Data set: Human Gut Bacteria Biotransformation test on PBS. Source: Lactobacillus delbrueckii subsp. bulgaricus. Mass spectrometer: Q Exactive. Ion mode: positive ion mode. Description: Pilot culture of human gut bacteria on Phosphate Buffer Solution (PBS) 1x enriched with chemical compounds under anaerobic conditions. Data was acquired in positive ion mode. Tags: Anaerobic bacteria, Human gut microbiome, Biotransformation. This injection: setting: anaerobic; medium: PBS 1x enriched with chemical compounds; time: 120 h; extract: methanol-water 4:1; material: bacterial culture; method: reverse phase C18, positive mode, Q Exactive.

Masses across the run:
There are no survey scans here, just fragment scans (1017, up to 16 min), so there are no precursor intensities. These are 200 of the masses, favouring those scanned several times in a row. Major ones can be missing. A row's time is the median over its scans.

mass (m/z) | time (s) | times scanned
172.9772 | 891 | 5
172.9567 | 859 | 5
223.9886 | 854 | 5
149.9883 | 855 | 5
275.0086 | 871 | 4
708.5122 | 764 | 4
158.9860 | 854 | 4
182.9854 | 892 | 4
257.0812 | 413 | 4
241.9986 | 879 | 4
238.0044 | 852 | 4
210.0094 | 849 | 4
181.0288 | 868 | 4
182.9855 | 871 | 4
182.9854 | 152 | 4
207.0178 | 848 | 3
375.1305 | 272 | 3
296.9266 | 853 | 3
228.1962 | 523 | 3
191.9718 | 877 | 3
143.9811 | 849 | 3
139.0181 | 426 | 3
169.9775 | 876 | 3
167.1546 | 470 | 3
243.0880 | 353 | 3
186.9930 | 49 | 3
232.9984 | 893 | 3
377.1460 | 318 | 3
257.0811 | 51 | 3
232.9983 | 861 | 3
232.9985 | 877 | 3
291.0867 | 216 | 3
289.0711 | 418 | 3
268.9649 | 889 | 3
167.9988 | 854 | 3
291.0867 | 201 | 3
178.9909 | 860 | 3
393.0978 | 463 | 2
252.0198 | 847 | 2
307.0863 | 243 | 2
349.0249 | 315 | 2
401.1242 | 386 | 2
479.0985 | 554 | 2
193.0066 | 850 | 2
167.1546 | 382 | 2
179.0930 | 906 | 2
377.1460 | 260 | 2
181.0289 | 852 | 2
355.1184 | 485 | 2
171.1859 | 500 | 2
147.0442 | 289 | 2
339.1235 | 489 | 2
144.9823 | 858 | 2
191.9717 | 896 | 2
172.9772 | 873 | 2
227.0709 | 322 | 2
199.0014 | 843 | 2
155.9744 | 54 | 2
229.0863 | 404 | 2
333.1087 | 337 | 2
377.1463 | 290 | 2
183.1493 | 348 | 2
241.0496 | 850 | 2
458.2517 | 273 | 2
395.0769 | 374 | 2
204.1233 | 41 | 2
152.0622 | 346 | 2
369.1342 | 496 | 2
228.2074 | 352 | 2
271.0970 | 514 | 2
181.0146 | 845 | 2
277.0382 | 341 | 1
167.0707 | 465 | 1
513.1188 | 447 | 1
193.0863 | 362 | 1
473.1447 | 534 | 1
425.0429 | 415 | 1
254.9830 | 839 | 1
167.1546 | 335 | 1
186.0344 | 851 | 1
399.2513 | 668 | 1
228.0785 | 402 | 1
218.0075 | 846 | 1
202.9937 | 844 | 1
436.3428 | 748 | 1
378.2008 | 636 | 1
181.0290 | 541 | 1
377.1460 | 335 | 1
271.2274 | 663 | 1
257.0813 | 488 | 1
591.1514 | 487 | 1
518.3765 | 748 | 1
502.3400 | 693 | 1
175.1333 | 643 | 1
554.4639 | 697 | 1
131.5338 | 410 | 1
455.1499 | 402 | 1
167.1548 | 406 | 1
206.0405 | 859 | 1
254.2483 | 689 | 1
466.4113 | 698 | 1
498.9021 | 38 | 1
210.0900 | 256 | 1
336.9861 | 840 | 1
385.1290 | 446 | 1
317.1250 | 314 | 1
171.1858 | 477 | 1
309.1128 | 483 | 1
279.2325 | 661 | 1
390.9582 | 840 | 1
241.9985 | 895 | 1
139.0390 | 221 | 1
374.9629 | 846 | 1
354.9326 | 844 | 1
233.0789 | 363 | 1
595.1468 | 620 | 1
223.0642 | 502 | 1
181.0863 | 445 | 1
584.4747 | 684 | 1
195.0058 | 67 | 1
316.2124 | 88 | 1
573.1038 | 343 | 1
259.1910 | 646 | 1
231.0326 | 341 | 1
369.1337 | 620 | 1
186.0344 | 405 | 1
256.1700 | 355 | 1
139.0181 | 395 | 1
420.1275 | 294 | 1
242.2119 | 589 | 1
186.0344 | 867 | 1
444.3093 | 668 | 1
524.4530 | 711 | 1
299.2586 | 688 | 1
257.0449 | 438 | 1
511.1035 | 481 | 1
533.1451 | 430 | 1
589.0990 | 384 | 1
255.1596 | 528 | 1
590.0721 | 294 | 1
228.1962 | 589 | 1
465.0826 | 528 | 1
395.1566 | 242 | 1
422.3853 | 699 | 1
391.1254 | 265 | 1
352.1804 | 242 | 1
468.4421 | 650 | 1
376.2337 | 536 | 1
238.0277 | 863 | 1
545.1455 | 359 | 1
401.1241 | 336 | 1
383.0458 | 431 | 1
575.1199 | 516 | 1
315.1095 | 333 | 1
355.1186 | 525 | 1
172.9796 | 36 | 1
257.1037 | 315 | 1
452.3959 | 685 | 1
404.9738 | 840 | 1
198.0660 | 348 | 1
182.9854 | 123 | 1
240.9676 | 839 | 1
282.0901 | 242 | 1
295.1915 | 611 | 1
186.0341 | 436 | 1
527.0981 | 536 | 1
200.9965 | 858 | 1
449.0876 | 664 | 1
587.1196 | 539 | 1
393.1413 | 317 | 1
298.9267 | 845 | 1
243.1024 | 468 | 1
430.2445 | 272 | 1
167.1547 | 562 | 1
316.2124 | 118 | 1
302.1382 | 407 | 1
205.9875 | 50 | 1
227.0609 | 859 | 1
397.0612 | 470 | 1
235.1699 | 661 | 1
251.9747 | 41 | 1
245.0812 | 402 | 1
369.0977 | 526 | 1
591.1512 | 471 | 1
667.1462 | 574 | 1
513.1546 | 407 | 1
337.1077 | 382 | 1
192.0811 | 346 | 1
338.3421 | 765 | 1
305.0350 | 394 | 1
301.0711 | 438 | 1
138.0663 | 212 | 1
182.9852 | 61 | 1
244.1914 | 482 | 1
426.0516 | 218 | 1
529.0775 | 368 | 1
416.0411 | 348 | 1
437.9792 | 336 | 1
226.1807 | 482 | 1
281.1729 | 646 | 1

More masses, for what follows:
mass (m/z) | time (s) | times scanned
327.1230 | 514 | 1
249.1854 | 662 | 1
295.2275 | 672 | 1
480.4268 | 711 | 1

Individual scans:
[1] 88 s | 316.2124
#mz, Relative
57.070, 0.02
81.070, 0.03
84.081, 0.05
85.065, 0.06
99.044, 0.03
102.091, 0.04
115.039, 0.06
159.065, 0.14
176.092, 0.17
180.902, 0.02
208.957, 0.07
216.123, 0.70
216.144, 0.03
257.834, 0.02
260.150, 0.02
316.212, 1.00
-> [M+H]+ of C16H29NO5; best candidate, uncertain: COC(=O)CCC(=O)OCCN1C(C)(C)CC(O)CC1(C)C. Confidence 0.65.
Chance of each structure for C16H29NO5 [M+H]+: COC(=O)CCC(=O)OCCN1C(C)(C)CC(O)CC1(C)C: 0.65; C=C(CC(=O)OC)OOCCN1C(C)(C)CC(O)CC1(C)C: 0.06; COC(=O)CCC(=O)OCCN1C(C)(C)CCC(O)C1(C)C: 0.03; not listed: 0.26
Peaks: 316.212 precursor; 216.123 C10H18NO4+; 176.092 C7H14NO4+; 159.065 C7H11O4+; 115.039 C5H7O3+; 102.091 C5H12NO+; 99.044 C5H7O2+; 85.065 C5H9O+; 84.081 C5H10N+

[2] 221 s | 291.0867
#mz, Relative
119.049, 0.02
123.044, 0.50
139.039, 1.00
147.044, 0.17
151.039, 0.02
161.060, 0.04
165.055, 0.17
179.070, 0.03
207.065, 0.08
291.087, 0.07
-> Level 2: epicatechin | C15H14O6 | [M+H]+ | Oc1cc(O)cc2c1CC(O)C(c1ccc(O)c(O)c1)O2 The isomer 3`,4,4`,5,7-Pentahydroxyflavan (Oc1cc(O)c2c(c1)OC(c1ccc(O)c(O)c1)CC2O) fits about as well. Class: Flavonoids.
Peaks: 291.087 precursor; 207.065 C11H11O4+; 179.070 C10H11O3+; 165.055 C9H9O3+; 161.060 C10H9O2+; 151.039 C8H7O3+; 147.044 C9H7O2+; 139.039 C7H7O3+; 123.044 C7H7O2+; 119.049 C8H7O+

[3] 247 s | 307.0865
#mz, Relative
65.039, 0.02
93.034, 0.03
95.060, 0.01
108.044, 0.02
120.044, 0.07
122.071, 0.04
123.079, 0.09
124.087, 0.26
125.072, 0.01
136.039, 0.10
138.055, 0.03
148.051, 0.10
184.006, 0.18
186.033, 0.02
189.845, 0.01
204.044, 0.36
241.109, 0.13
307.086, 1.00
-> Likely Cc1cc(C)nc(NS(=O)(=O)c2ccc(NC=O)cc2)n1 (C13H14N4O3S, [M+H]+). Confidence 0.73.
Chance of each structure for C13H14N4O3S [M+H]+: Cc1cc(C)nc(NS(=O)(=O)c2ccc(NC=O)cc2)n1: 0.73; not listed: 0.27
Peaks: 307.086 precursor; 241.109 C13H13N4O+; 204.044 C6H10N3O3S+; 186.033 C6H8N3O2S+ (*S(=O)(=O)Nc1nc(C)cc(C)n1); 184.006 C7H6NO3S+ (*S(=O)(=O)c1ccc(NC=O)cc1); 148.051 C7H6N3O+; 138.055 C7H8NO2+; 136.039 C7H6NO2+; 124.087 C6H10N3+ (*Nc1nc(C)cc(C)n1); 123.079 C6H9N3+•; 122.071 C6H8N3+ (*Nc1nc(C)cc(C)n1); 120.044 C7H6NO+ (*c1ccc(NC=O)cc1); 108.044 C6H6NO+; 93.034 C6H5O+; 65.039 C5H5+

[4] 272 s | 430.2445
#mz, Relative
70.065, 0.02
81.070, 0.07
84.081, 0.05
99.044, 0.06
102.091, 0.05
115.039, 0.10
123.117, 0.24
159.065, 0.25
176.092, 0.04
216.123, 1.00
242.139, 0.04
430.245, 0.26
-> Likely COC(=O)CCC(=O)OCCN1C(C)(C)CC(OC(=O)CCC(=O)OC)CC1(C)C (C21H35NO8, [M+H]+). Confidence 0.78.
Chance of each structure for C21H35NO8 [M+H]+: COC(=O)CCC(=O)OCCN1C(C)(C)CC(OC(=O)CCC(=O)OC)CC1(C)C: 0.78; not listed: 0.22
Peaks: 430.245 precursor; 216.123 C10H18NO4+; 176.092 C7H14NO4+; 159.065 C7H11O4+ (*CCOC(=O)CCC(=O)OC); 123.117 C9H15+; 115.039 C5H7O3+ (*C(=O)CCC(=O)OC); 102.091 C5H12NO+; 99.044 C5H7O2+; 84.081 C5H10N+ tetrahydropyridinium (piperidine type); 81.070 C6H9+

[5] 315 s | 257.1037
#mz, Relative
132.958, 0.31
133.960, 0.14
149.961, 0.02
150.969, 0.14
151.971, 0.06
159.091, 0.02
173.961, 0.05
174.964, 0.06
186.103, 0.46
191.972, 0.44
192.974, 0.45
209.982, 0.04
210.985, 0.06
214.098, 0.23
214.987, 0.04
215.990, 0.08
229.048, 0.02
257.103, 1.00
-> Likely Lumiflavin, Cc1cc2nc3c(O)nc(=O)nc-3n(C)c2cc1C (C13H12N4O2, [M+H]+).

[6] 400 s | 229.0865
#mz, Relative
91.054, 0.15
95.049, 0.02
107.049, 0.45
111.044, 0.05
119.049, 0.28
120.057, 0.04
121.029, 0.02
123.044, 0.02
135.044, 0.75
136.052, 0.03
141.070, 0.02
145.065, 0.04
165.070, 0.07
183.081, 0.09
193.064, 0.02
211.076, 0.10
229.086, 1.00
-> Likely O=C1C=C(C=Cc2ccc(O)cc2)C=C(O)C1 (C14H12O3, [M+H]+). Confidence 0.75.
Chance of each structure for C14H12O3 [M+H]+: O=C1C=C(C=Cc2ccc(O)cc2)C=C(O)C1: 0.75; not listed: 0.25
Peaks: 229.086 precursor; 211.076 C14H11O2+; 183.081 C13H11O+; 165.070 C13H9+; 145.065 C10H9O+; 135.044 C8H7O2+ (*C=CC1=CC(=O)CC(O)=C1); 119.049 C8H7O+ (*C=Cc1ccc(O)cc1); 111.044 C6H7O2+ (*C1=CC(=O)CC(O)=C1); 107.049 C7H7O+; 91.054 C7H7+ benzyl/tropylium

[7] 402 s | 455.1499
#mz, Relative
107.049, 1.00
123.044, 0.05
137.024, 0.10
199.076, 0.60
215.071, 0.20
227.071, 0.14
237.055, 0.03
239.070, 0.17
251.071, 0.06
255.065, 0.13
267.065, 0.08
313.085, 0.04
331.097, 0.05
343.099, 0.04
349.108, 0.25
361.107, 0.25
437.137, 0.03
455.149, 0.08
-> [M+H]+ of epsilon-viniferin (C28H22O6); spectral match. c1c(O)cc(O)cc1C1c2c(C=Cc3ccc(O)cc3)cc(O)cc2OC1c1ccc(O)cc1.
Peaks: 455.149 precursor; 361.107 C22H17O5+; 349.108 C21H17O5+; 267.065 C16H11O4+; 255.065 C15H11O4+; 251.071 C16H11O3+; 239.070 C15H11O3+; 227.071 C14H11O3+; 215.071 C13H11O3+; 199.076 C13H11O2+; 137.024 C7H5O3+; 123.044 C7H7O2+; 107.049 C7H7O+

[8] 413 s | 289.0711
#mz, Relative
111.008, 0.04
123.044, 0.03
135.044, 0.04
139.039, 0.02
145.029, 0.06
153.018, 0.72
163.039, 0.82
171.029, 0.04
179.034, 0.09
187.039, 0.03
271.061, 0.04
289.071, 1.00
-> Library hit: Eriodictyol; C15H12O6; [M+H]+; O=C1CC(c2ccc(O)c(O)c2)Oc2cc(O)cc(O)c21. Alternative with the same formula: O=C1c2cc(O)cc(O)c2OCC1c1ccc(O)c(O)c1.
Peaks: 289.071 precursor; 271.061 C15H11O5+; 187.039 C11H7O3+; 179.034 C9H7O4+; 171.029 C7H7O5+; 163.039 C9H7O3+; 153.018 C7H5O4+; 145.029 C9H5O2+; 139.039 C7H7O3+; 135.044 C8H7O2+; 123.044 C7H7O2+; 111.008 C5H3O3+

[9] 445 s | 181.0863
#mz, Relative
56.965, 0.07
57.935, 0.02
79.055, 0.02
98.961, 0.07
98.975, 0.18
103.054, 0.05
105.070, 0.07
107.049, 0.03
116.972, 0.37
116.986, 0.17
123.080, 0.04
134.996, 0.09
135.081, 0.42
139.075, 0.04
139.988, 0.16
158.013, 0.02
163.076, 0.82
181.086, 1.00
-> [M+H]+ of C10H12O3; best candidate, uncertain: 1-acetyl-2,4-dimethoxybenzene, COc1ccc(C(C)=O)c(OC)c1. Confidence 0.62.
Chance of each structure for C10H12O3 [M+H]+: 1-acetyl-2,4-dimethoxybenzene, COc1ccc(C(C)=O)c(OC)c1: 0.62; 2',6'-Dimethoxyacetophenone, COc1cccc(OC)c1C(C)=O: 0.09; COc1cc(C)c(C(C)=O)c(O)c1: 0.07; 1-(2-hydroxy-6-methoxy-4-methylphenyl)ethan-1-one, COc1cc(C)cc(O)c1C(C)=O: 0.03; not listed: 0.19
Peaks: 181.086 precursor; 163.076 C10H11O2+; 139.075 C8H11O2+; 135.081 C9H11O+; 123.080 C8H11O+; 105.070 C8H9+; 103.054 C8H7+

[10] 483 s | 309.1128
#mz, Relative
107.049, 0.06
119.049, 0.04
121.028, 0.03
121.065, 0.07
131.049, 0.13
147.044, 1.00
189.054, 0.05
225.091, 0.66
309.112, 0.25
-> [M+H]+ of Bisdemethoxycurcumin (C19H16O4); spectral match. O=C(C=Cc1ccc(O)cc1)CC(=O)C=Cc1ccc(O)cc1 The isomer 5-hydroxy-1,7-bis(4-hydroxyphenyl)hepta-1,4,6-trien-3-one (O=C(C=Cc1ccc(O)cc1)C=C(O)C=Cc1ccc(O)cc1) fits about as well.
Peaks: 309.112 precursor; 225.091 C15H13O2+; 189.054 C11H9O3+; 147.044 C9H7O2+; 131.049 C9H7O+; 121.065 C8H9O+; 121.028 C7H5O2+; 119.049 C8H7O+; 107.049 C7H7O+

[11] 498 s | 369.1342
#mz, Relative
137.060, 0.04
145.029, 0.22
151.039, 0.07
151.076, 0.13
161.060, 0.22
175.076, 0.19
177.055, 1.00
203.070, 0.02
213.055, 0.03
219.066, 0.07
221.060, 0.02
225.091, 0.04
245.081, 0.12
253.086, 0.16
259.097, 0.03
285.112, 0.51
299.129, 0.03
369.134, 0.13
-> C21H20O6, seen as [M+H]+. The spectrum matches curcumin, COc1cc(C=CC(=O)CC(=O)C=Cc2ccc(O)c(OC)c2)ccc1O (MSI level 2). Alternative with the same formula: COc1ccc(C=CC(=O)CC(=O)C=Cc2cccc(O)c2OC)cc1O. Belongs to Phenylpropanoids and polyketides / Diarylheptanoids.
Peaks: 369.134 precursor; 299.129 C18H19O4+; 285.112 C17H17O4+; 259.097 C15H15O4+; 253.086 C16H13O3+; 245.081 C14H13O4+; 225.091 C15H13O2+; 221.060 C15H9O2+; 219.066 C12H11O4+; 213.055 C13H9O3+; 203.070 C12H11O3+; 177.055 C10H9O3+; 175.076 C11H11O2+; 161.060 C10H9O2+; 151.076 C9H11O2+; 151.039 C8H7O3+; 145.029 C9H5O2+; 137.060 C8H9O2+

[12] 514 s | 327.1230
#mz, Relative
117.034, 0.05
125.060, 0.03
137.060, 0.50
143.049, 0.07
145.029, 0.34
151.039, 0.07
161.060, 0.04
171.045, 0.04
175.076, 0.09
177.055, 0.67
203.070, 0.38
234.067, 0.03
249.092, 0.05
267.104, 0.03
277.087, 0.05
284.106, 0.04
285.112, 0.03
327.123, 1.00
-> [M+H]+ of C19H18O5; best candidate, uncertain: 1,5-Bis(4-hydroxy-3-methoxyphenyl)-1,4-pentadien-3-one, COc1cc(C=CC(=O)C=Cc2ccc(O)c(OC)c2)ccc1O. Confidence 0.62.
Chance of each structure for C19H18O5 [M+H]+: 1,5-Bis(4-hydroxy-3-methoxyphenyl)-1,4-pentadien-3-one, COc1cc(C=CC(=O)C=Cc2ccc(O)c(OC)c2)ccc1O: 0.62; 1,5-bis(2-hydroxy-5-methoxyphenyl)penta-1,4-dien-3-one, COc1ccc(O)c(C=CC(=O)C=Cc2cc(OC)ccc2O)c1: 0.09; not listed: 0.29
Peaks: 327.123 precursor; 285.112 C17H17O4+; 277.087 C18H13O3+; 249.092 C17H13O2+; 203.070 C12H11O3+; 177.055 C10H9O3+; 175.076 C11H11O2+; 171.045 C11H7O2+; 161.060 C10H9O2+; 151.039 C8H7O3+; 145.029 C9H5O2+; 143.049 C10H7O+; 137.060 C8H9O2+; 125.060 C7H9O2+; 117.034 C8H5O+

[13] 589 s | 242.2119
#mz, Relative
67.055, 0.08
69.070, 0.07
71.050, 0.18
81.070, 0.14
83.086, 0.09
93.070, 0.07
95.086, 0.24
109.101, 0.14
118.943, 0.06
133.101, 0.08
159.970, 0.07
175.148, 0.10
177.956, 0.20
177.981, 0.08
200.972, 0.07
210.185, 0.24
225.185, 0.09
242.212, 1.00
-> [M+H]+ of C14H27NO2; a weak lead is methyl (Z)-13-aminotridec-8-enoate, COC(=O)CCCCCCC=CCCCCN or something close to it. Confidence 0.59.
Peaks: 242.212 precursor; 225.185 C14H25O2+; 210.185 C13H24NO+; 175.148 C13H19+; 133.101 C10H13+; 109.101 C8H13+; 95.086 C7H11+; 93.070 C7H9+; 83.086 C6H11+; 81.070 C6H9+; 71.050 C4H7O+; 69.070 C5H9+; 67.055 C5H7+

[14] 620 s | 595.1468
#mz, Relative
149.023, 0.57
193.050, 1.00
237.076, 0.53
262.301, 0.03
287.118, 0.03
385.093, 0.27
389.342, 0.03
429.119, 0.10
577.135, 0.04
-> [M+H]+ of C30H26O13; best candidate, uncertain: O=C(O)c1ccc(C(=O)OCCOC(=O)c2ccc(C(=O)OCCOC(=O)c3ccc(C(=O)OCCO)cc3)cc2)cc1. Confidence 0.58.
Chance of each structure for C30H26O13 [M+H]+: O=C(O)c1ccc(C(=O)OCCOC(=O)c2ccc(C(=O)OCCOC(=O)c3ccc(C(=O)OCCO)cc3)cc2)cc1: 0.58; not listed: 0.42
Peaks: 429.119 C22H21O9+; 385.093 C20H17O8+; 237.076 C12H13O5+; 193.050 C10H9O4+; 149.023 C8H5O3+

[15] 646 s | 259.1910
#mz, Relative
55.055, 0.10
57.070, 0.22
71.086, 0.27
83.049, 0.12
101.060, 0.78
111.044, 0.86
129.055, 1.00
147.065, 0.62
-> Likely Mono(2-ethylhexyl) adipate, CCCCC(CC)COC(=O)CCCCC(=O)O or a close isomer (C14H26O4, [M+H]+). Confidence 0.83. Likely class: Fatty Acyls.
Chance of each structure for C14H26O4 [M+H]+: Mono(2-ethylhexyl) adipate, CCCCC(CC)COC(=O)CCCCC(=O)O: 0.40; Diisobutyl adipate, CC(C)COC(=O)CCCCC(=O)OCC(C)C: 0.04; not listed: 0.56
Peaks: 147.065 C6H11O4+; 129.055 C6H9O3+; 111.044 C6H7O2+; 101.060 C5H9O2+; 83.049 C5H7O+; 71.086 C5H11+; 57.070 C4H9+; 55.055 C4H7+

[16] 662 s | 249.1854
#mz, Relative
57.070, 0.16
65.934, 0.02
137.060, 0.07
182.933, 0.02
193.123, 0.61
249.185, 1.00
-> Likely 3',5'-Bis(tert-butyl)-4'-hydroxyacetophenone, CC(=O)c1cc(C(C)(C)C)c(O)c(C(C)(C)C)c1 (C16H24O2, [M+H]+). Confidence 0.76.
Chance of each structure for C16H24O2 [M+H]+: 3',5'-Bis(tert-butyl)-4'-hydroxyacetophenone, CC(=O)c1cc(C(C)(C)C)c(O)c(C(C)(C)C)c1: 0.76; 1-(3,5-ditert-butyl-2-hydroxyphenyl)ethanone, CC(=O)c1cc(C(C)(C)C)cc(C(C)(C)C)c1O: 0.03; 7-tert-butyl-2,2,8-trimethyl-3,4-dihydrochromen-6-ol, Cc1c2c(cc(O)c1C(C)(C)C)CCC(C)(C)O2: 0.03; not listed: 0.18
Peaks: 249.185 precursor; 193.123 C12H17O2+ (*c1cc(C(C)=O)cc(C(C)(C)C)c1O); 137.060 C8H9O2+; 57.070 C4H9+ (*C(C)(C)C)

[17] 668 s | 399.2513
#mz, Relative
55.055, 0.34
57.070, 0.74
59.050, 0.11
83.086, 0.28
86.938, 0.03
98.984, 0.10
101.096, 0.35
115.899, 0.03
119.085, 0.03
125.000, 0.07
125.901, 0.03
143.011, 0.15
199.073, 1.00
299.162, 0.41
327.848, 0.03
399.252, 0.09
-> Best structure, with high confidence: Tri(butoxyethyl)phosphate, CCCCOCCOP(=O)(OCCOCCCC)OCCOCCCC (C18H39O7P, [M+H]+). Confidence 0.97. Likely class: Organic phosphoric acids and derivatives.
Chance of each structure for C18H39O7P [M+H]+: Tri(butoxyethyl)phosphate, CCCCOCCOP(=O)(OCCOCCCC)OCCOCCCC: 0.97; not listed: 0.03
Peaks: 399.252 precursor; 299.162 C12H28O6P+ (*OP(=O)(OCCOCCCC)OCCOCCCC); 199.073 C6H16O5P+; 143.011 C2H8O5P+; 125.000 C2H6O4P+; 101.096 C6H13O+ (*CCOCCCC); 98.984 H4O4P+; 83.086 C6H11+; 59.050 C3H7O+; 57.070 C4H9+ (*CCCC); 55.055 C4H7+

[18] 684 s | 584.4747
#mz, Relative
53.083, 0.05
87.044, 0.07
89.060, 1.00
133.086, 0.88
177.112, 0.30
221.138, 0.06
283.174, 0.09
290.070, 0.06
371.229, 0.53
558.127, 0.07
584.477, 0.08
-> [M+NH4]+ of C30H62O9; a weak lead is CCCCCCCCCCCCCCOCCOCCOCCOCCOCCOCCOCCOCCO or something close to it. Confidence 0.60. Likely class: Organooxygen compounds.
Peaks: 584.477 precursor; 371.229 C16H35O9+; 283.174 C12H27O7+; 221.138 C10H21O5+; 177.112 C8H17O4+; 133.086 C6H13O3+; 89.060 C4H9O2+; 87.044 C4H7O2+

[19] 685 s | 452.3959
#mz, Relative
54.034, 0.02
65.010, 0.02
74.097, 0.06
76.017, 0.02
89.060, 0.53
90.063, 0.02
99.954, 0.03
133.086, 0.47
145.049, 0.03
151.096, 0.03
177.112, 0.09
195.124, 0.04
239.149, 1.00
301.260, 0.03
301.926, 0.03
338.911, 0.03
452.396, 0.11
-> Likely CCCCCCCCCCCCCCOCCOCCOCCOCCOCCO or a close isomer (C24H50O6, [M+NH4]+). Confidence 0.73. Likely class: Organooxygen compounds.
Peaks: 452.396 precursor; 239.149 C10H23O6+; 195.124 C8H19O5+

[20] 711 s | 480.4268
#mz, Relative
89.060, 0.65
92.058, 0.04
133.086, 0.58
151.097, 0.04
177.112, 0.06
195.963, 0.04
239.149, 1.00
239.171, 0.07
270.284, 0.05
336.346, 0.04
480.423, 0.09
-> [M+NH4]+ of C26H54O6; a weak lead is 2-[2-[2-[2-(2-hexadecoxyethoxy)ethoxy]ethoxy]ethoxy]ethanol, CCCCCCCCCCCCCCCCOCCOCCOCCOCCOCCO or something close to it. Confidence 0.55. Likely class: Organooxygen compounds.
Peaks: 480.423 precursor; 239.149 C10H23O6+; 151.097 C6H15O4+

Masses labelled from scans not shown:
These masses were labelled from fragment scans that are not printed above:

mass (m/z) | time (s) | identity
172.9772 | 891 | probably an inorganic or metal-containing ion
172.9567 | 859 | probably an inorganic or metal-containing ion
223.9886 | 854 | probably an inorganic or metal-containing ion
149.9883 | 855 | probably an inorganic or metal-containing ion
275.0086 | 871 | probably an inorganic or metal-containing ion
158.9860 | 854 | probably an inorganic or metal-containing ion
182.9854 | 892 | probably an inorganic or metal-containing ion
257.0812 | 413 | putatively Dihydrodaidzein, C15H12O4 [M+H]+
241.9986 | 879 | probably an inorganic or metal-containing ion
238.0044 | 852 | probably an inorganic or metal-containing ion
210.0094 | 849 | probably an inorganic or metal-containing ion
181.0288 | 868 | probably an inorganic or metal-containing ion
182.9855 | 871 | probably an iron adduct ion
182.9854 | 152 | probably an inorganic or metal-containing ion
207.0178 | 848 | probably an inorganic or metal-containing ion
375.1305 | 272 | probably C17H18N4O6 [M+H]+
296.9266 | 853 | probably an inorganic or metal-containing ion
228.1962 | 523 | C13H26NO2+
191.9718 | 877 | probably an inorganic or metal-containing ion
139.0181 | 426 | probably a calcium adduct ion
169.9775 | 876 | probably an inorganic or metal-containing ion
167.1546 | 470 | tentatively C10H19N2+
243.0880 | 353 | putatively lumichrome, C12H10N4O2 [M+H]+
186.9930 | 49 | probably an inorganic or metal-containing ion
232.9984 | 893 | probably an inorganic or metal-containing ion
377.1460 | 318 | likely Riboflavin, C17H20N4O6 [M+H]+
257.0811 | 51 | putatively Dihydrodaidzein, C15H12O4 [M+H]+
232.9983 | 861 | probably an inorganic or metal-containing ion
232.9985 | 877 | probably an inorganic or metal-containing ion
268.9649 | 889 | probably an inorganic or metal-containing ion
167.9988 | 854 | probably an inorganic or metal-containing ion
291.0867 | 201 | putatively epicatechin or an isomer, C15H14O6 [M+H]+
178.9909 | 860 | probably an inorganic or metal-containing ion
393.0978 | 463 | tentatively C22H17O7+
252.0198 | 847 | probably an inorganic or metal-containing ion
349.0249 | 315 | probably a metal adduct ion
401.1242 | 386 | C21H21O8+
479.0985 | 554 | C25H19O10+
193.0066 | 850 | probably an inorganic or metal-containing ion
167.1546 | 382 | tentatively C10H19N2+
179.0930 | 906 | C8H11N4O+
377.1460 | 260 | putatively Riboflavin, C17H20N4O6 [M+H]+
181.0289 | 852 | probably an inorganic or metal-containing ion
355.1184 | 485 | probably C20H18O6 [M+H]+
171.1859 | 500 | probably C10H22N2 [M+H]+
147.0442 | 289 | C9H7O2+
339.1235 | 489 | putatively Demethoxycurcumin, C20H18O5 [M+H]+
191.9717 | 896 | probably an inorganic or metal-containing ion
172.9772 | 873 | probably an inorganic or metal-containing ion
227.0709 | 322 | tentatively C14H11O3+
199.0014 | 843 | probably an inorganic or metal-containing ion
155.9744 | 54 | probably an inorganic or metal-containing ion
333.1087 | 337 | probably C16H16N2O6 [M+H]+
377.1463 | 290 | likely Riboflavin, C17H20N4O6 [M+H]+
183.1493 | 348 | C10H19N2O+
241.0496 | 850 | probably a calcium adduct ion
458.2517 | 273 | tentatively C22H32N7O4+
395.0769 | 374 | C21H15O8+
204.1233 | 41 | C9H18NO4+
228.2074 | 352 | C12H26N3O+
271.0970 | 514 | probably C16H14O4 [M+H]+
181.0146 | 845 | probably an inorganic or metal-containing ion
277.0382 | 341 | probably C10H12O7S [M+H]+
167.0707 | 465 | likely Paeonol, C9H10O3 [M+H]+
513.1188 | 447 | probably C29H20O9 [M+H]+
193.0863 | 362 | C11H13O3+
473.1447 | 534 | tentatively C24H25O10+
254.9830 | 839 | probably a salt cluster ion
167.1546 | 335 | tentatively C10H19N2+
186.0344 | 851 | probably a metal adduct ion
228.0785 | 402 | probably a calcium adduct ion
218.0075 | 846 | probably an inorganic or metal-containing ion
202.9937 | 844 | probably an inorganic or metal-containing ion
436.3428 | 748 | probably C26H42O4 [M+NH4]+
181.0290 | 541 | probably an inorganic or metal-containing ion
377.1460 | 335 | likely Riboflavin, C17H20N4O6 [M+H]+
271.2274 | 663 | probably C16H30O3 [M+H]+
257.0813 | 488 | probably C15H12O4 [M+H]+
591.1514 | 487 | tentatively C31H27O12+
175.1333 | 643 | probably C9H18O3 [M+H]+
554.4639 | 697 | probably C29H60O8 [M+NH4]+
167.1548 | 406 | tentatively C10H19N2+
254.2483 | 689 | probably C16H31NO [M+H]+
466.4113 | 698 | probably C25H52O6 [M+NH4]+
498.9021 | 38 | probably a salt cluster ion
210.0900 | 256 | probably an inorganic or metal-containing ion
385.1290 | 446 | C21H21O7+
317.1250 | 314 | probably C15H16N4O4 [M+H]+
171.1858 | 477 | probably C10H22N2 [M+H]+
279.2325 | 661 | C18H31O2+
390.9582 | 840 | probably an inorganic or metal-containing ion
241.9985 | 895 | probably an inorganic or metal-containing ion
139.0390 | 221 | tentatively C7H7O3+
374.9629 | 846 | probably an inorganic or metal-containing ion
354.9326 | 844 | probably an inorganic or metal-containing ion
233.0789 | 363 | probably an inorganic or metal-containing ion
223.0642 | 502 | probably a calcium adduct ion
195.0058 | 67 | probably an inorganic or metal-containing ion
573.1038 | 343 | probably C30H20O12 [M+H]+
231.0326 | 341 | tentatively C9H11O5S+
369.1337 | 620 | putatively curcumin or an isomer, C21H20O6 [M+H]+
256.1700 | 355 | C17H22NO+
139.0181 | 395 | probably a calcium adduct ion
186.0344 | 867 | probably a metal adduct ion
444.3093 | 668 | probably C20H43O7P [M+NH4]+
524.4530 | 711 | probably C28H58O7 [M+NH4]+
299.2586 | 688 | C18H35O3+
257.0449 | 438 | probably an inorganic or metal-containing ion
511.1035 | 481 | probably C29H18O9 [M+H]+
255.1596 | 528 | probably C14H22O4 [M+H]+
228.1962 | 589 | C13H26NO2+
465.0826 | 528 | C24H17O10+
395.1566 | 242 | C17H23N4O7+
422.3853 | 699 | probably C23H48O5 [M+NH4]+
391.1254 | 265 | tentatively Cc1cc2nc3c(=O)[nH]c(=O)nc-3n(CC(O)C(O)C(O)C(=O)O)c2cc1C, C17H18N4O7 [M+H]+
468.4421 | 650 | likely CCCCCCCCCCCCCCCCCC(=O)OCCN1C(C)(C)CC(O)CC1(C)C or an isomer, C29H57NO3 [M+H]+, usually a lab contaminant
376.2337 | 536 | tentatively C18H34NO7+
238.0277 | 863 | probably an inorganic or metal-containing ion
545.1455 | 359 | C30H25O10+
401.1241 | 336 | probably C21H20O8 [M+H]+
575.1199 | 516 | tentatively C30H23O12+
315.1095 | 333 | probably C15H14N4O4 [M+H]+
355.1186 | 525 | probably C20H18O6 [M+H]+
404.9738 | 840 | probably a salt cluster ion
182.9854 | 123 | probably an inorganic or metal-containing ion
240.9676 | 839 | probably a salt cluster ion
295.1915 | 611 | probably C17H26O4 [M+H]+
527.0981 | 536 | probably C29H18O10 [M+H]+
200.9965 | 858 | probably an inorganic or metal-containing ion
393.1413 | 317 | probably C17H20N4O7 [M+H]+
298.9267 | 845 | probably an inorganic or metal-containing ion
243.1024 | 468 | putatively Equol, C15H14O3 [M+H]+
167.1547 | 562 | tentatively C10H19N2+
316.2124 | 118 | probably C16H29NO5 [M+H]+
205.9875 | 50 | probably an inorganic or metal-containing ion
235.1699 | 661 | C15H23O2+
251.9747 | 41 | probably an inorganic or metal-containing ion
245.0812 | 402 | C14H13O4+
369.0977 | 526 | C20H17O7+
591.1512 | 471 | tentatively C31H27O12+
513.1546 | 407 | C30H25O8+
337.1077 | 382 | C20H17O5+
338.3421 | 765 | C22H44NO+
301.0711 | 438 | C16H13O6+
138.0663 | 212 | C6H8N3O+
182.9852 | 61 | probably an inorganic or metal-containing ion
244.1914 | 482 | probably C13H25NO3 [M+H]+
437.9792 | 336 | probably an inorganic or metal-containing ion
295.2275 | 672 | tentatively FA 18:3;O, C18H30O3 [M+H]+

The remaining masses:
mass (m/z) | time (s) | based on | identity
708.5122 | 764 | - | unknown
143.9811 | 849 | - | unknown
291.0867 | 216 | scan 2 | putatively epicatechin or an isomer, C15H14O6 [M+H]+
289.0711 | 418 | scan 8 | putatively Eriodictyol or an isomer, C15H12O6 [M+H]+
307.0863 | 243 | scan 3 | likely Cc1cc(C)nc(NS(=O)(=O)c2ccc(NC=O)cc2)n1, C13H14N4O3S [M+H]+
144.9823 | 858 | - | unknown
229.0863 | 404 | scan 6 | likely O=C1C=C(C=Cc2ccc(O)cc2)C=C(O)C1, C14H12O3 [M+H]+
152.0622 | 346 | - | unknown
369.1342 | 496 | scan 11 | putatively curcumin or an isomer, C21H20O6 [M+H]+
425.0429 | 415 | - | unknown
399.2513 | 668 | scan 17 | Tri(butoxyethyl)phosphate, C18H39O7P [M+H]+, usually a lab contaminant
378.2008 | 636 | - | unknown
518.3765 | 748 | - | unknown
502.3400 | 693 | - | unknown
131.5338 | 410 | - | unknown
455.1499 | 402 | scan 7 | putatively epsilon-viniferin, C28H22O6 [M+H]+
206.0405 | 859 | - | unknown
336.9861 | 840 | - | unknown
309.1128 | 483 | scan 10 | putatively Bisdemethoxycurcumin or an isomer, C19H16O4 [M+H]+
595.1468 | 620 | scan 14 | tentatively O=C(O)c1ccc(C(=O)OCCOC(=O)c2ccc(C(=O)OCCOC(=O)c3ccc(C(=O)OCCO)cc3)cc2)cc1, C30H26O13 [M+H]+, usually a lab contaminant
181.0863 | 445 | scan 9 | tentatively 1-acetyl-2,4-dimethoxybenzene, C10H12O3 [M+H]+
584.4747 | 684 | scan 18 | tentatively CCCCCCCCCCCCCCOCCOCCOCCOCCOCCOCCOCCOCCO or an isomer, C30H62O9 [M+NH4]+, usually a lab contaminant
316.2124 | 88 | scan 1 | tentatively COC(=O)CCC(=O)OCCN1C(C)(C)CC(O)CC1(C)C, C16H29NO5 [M+H]+, usually a lab contaminant
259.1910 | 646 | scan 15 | likely Mono(2-ethylhexyl) adipate or an isomer, C14H26O4 [M+H]+, usually a lab contaminant
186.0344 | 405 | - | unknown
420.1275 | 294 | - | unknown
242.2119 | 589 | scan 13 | tentatively methyl (Z)-13-aminotridec-8-enoate or an isomer, C14H27NO2 [M+H]+
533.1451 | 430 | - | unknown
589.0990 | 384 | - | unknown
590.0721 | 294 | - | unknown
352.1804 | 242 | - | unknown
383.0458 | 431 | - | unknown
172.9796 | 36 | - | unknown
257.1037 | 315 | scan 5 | likely Lumiflavin, C13H12N4O2 [M+H]+
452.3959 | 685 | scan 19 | likely CCCCCCCCCCCCCCOCCOCCOCCOCCOCCO or an isomer, C24H50O6 [M+NH4]+, usually a lab contaminant
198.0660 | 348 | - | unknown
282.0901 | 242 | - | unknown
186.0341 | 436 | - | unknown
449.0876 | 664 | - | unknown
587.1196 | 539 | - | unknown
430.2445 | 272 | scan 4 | likely COC(=O)CCC(=O)OCCN1C(C)(C)CC(OC(=O)CCC(=O)OC)CC1(C)C, C21H35NO8 [M+H]+, usually a lab contaminant
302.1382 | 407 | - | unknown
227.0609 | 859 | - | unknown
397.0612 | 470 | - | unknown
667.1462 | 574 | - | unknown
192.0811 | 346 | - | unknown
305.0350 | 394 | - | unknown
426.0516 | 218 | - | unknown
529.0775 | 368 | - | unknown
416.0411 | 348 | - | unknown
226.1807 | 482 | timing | probably [M+H-H2O]+ of the molecule that gives 244.1914 (C13H25NO3)
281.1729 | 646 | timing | probably [M+Na]+ of the molecule that gives 259.1910 (likely Mono(2-ethylhexyl) adipate or an isomer), usually a lab contaminant
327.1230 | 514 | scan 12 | tentatively 1,5-Bis(4-hydroxy-3-methoxyphenyl)-1,4-pentadien-3-one, C19H18O5 [M+H]+
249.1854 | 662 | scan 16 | likely 3',5'-Bis(tert-butyl)-4'-hydroxyacetophenone, C16H24O2 [M+H]+, usually a lab contaminant
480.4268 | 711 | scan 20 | tentatively 2-[2-[2-[2-(2-hexadecoxyethoxy)ethoxy]ethoxy]ethoxy]ethanol or an isomer, C26H54O6 [M+NH4]+, usually a lab contaminant

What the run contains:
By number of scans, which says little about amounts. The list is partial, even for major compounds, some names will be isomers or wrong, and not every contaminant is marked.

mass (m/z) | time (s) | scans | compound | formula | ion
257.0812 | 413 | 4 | putatively Dihydrodaidzein | C15H12O4 | [M+H]+
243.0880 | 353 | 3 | putatively lumichrome | C12H10N4O2 | [M+H]+
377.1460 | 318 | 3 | likely Riboflavin | C17H20N4O6 | [M+H]+
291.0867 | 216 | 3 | putatively epicatechin or an isomer | C15H14O6 | [M+H]+
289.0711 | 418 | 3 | putatively Eriodictyol or an isomer | C15H12O6 | [M+H]+
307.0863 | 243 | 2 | likely Cc1cc(C)nc(NS(=O)(=O)c2ccc(NC=O)cc2)n1 | C13H14N4O3S | [M+H]+
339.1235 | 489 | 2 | putatively Demethoxycurcumin | C20H18O5 | [M+H]+
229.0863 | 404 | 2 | likely O=C1C=C(C=Cc2ccc(O)cc2)C=C(O)C1 | C14H12O3 | [M+H]+
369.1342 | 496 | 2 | putatively curcumin or an isomer | C21H20O6 | [M+H]+
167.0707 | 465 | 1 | likely Paeonol | C9H10O3 | [M+H]+
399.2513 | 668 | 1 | Tri(butoxyethyl)phosphate, usually a lab contaminant | C18H39O7P | [M+H]+
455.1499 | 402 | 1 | putatively epsilon-viniferin | C28H22O6 | [M+H]+
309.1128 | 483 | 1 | putatively Bisdemethoxycurcumin or an isomer | C19H16O4 | [M+H]+
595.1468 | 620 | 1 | tentatively O=C(O)c1ccc(C(=O)OCCOC(=O)c2ccc(C(=O)OCCOC(=O)c3ccc(C(=O)OCCO)cc3)cc2)cc1, usually a lab contaminant | C30H26O13 | [M+H]+
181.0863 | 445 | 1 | tentatively 1-acetyl-2,4-dimethoxybenzene | C10H12O3 | [M+H]+
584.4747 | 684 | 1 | tentatively CCCCCCCCCCCCCCOCCOCCOCCOCCOCCOCCOCCOCCO or an isomer, usually a lab contaminant | C30H62O9 | [M+NH4]+
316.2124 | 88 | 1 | tentatively COC(=O)CCC(=O)OCCN1C(C)(C)CC(O)CC1(C)C, usually a lab contaminant | C16H29NO5 | [M+H]+
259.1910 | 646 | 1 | likely Mono(2-ethylhexyl) adipate or an isomer, usually a lab contaminant | C14H26O4 | [M+H]+
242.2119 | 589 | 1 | tentatively methyl (Z)-13-aminotridec-8-enoate or an isomer | C14H27NO2 | [M+H]+
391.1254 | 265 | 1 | tentatively Cc1cc2nc3c(=O)[nH]c(=O)nc-3n(CC(O)C(O)C(O)C(=O)O)c2cc1C | C17H18N4O7 | [M+H]+
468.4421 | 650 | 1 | likely CCCCCCCCCCCCCCCCCC(=O)OCCN1C(C)(C)CC(O)CC1(C)C or an isomer, usually a lab contaminant | C29H57NO3 | [M+H]+
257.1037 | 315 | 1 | likely Lumiflavin | C13H12N4O2 | [M+H]+
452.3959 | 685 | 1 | likely CCCCCCCCCCCCCCOCCOCCOCCOCCOCCO or an isomer, usually a lab contaminant | C24H50O6 | [M+NH4]+
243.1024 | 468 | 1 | putatively Equol | C15H14O3 | [M+H]+
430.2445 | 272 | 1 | likely COC(=O)CCC(=O)OCCN1C(C)(C)CC(OC(=O)CCC(=O)OC)CC1(C)C, usually a lab contaminant | C21H35NO8 | [M+H]+
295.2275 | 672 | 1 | tentatively FA 18:3;O | C18H30O3 | [M+H]+
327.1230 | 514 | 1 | tentatively 1,5-Bis(4-hydroxy-3-methoxyphenyl)-1,4-pentadien-3-one | C19H18O5 | [M+H]+
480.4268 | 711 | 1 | tentatively 2-[2-[2-[2-(2-hexadecoxyethoxy)ethoxy]ethoxy]ethoxy]ethanol or an isomer, usually a lab contaminant | C26H54O6 | [M+NH4]+
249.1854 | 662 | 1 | likely 3',5'-Bis(tert-butyl)-4'-hydroxyacetophenone, usually a lab contaminant | C16H24O2 | [M+H]+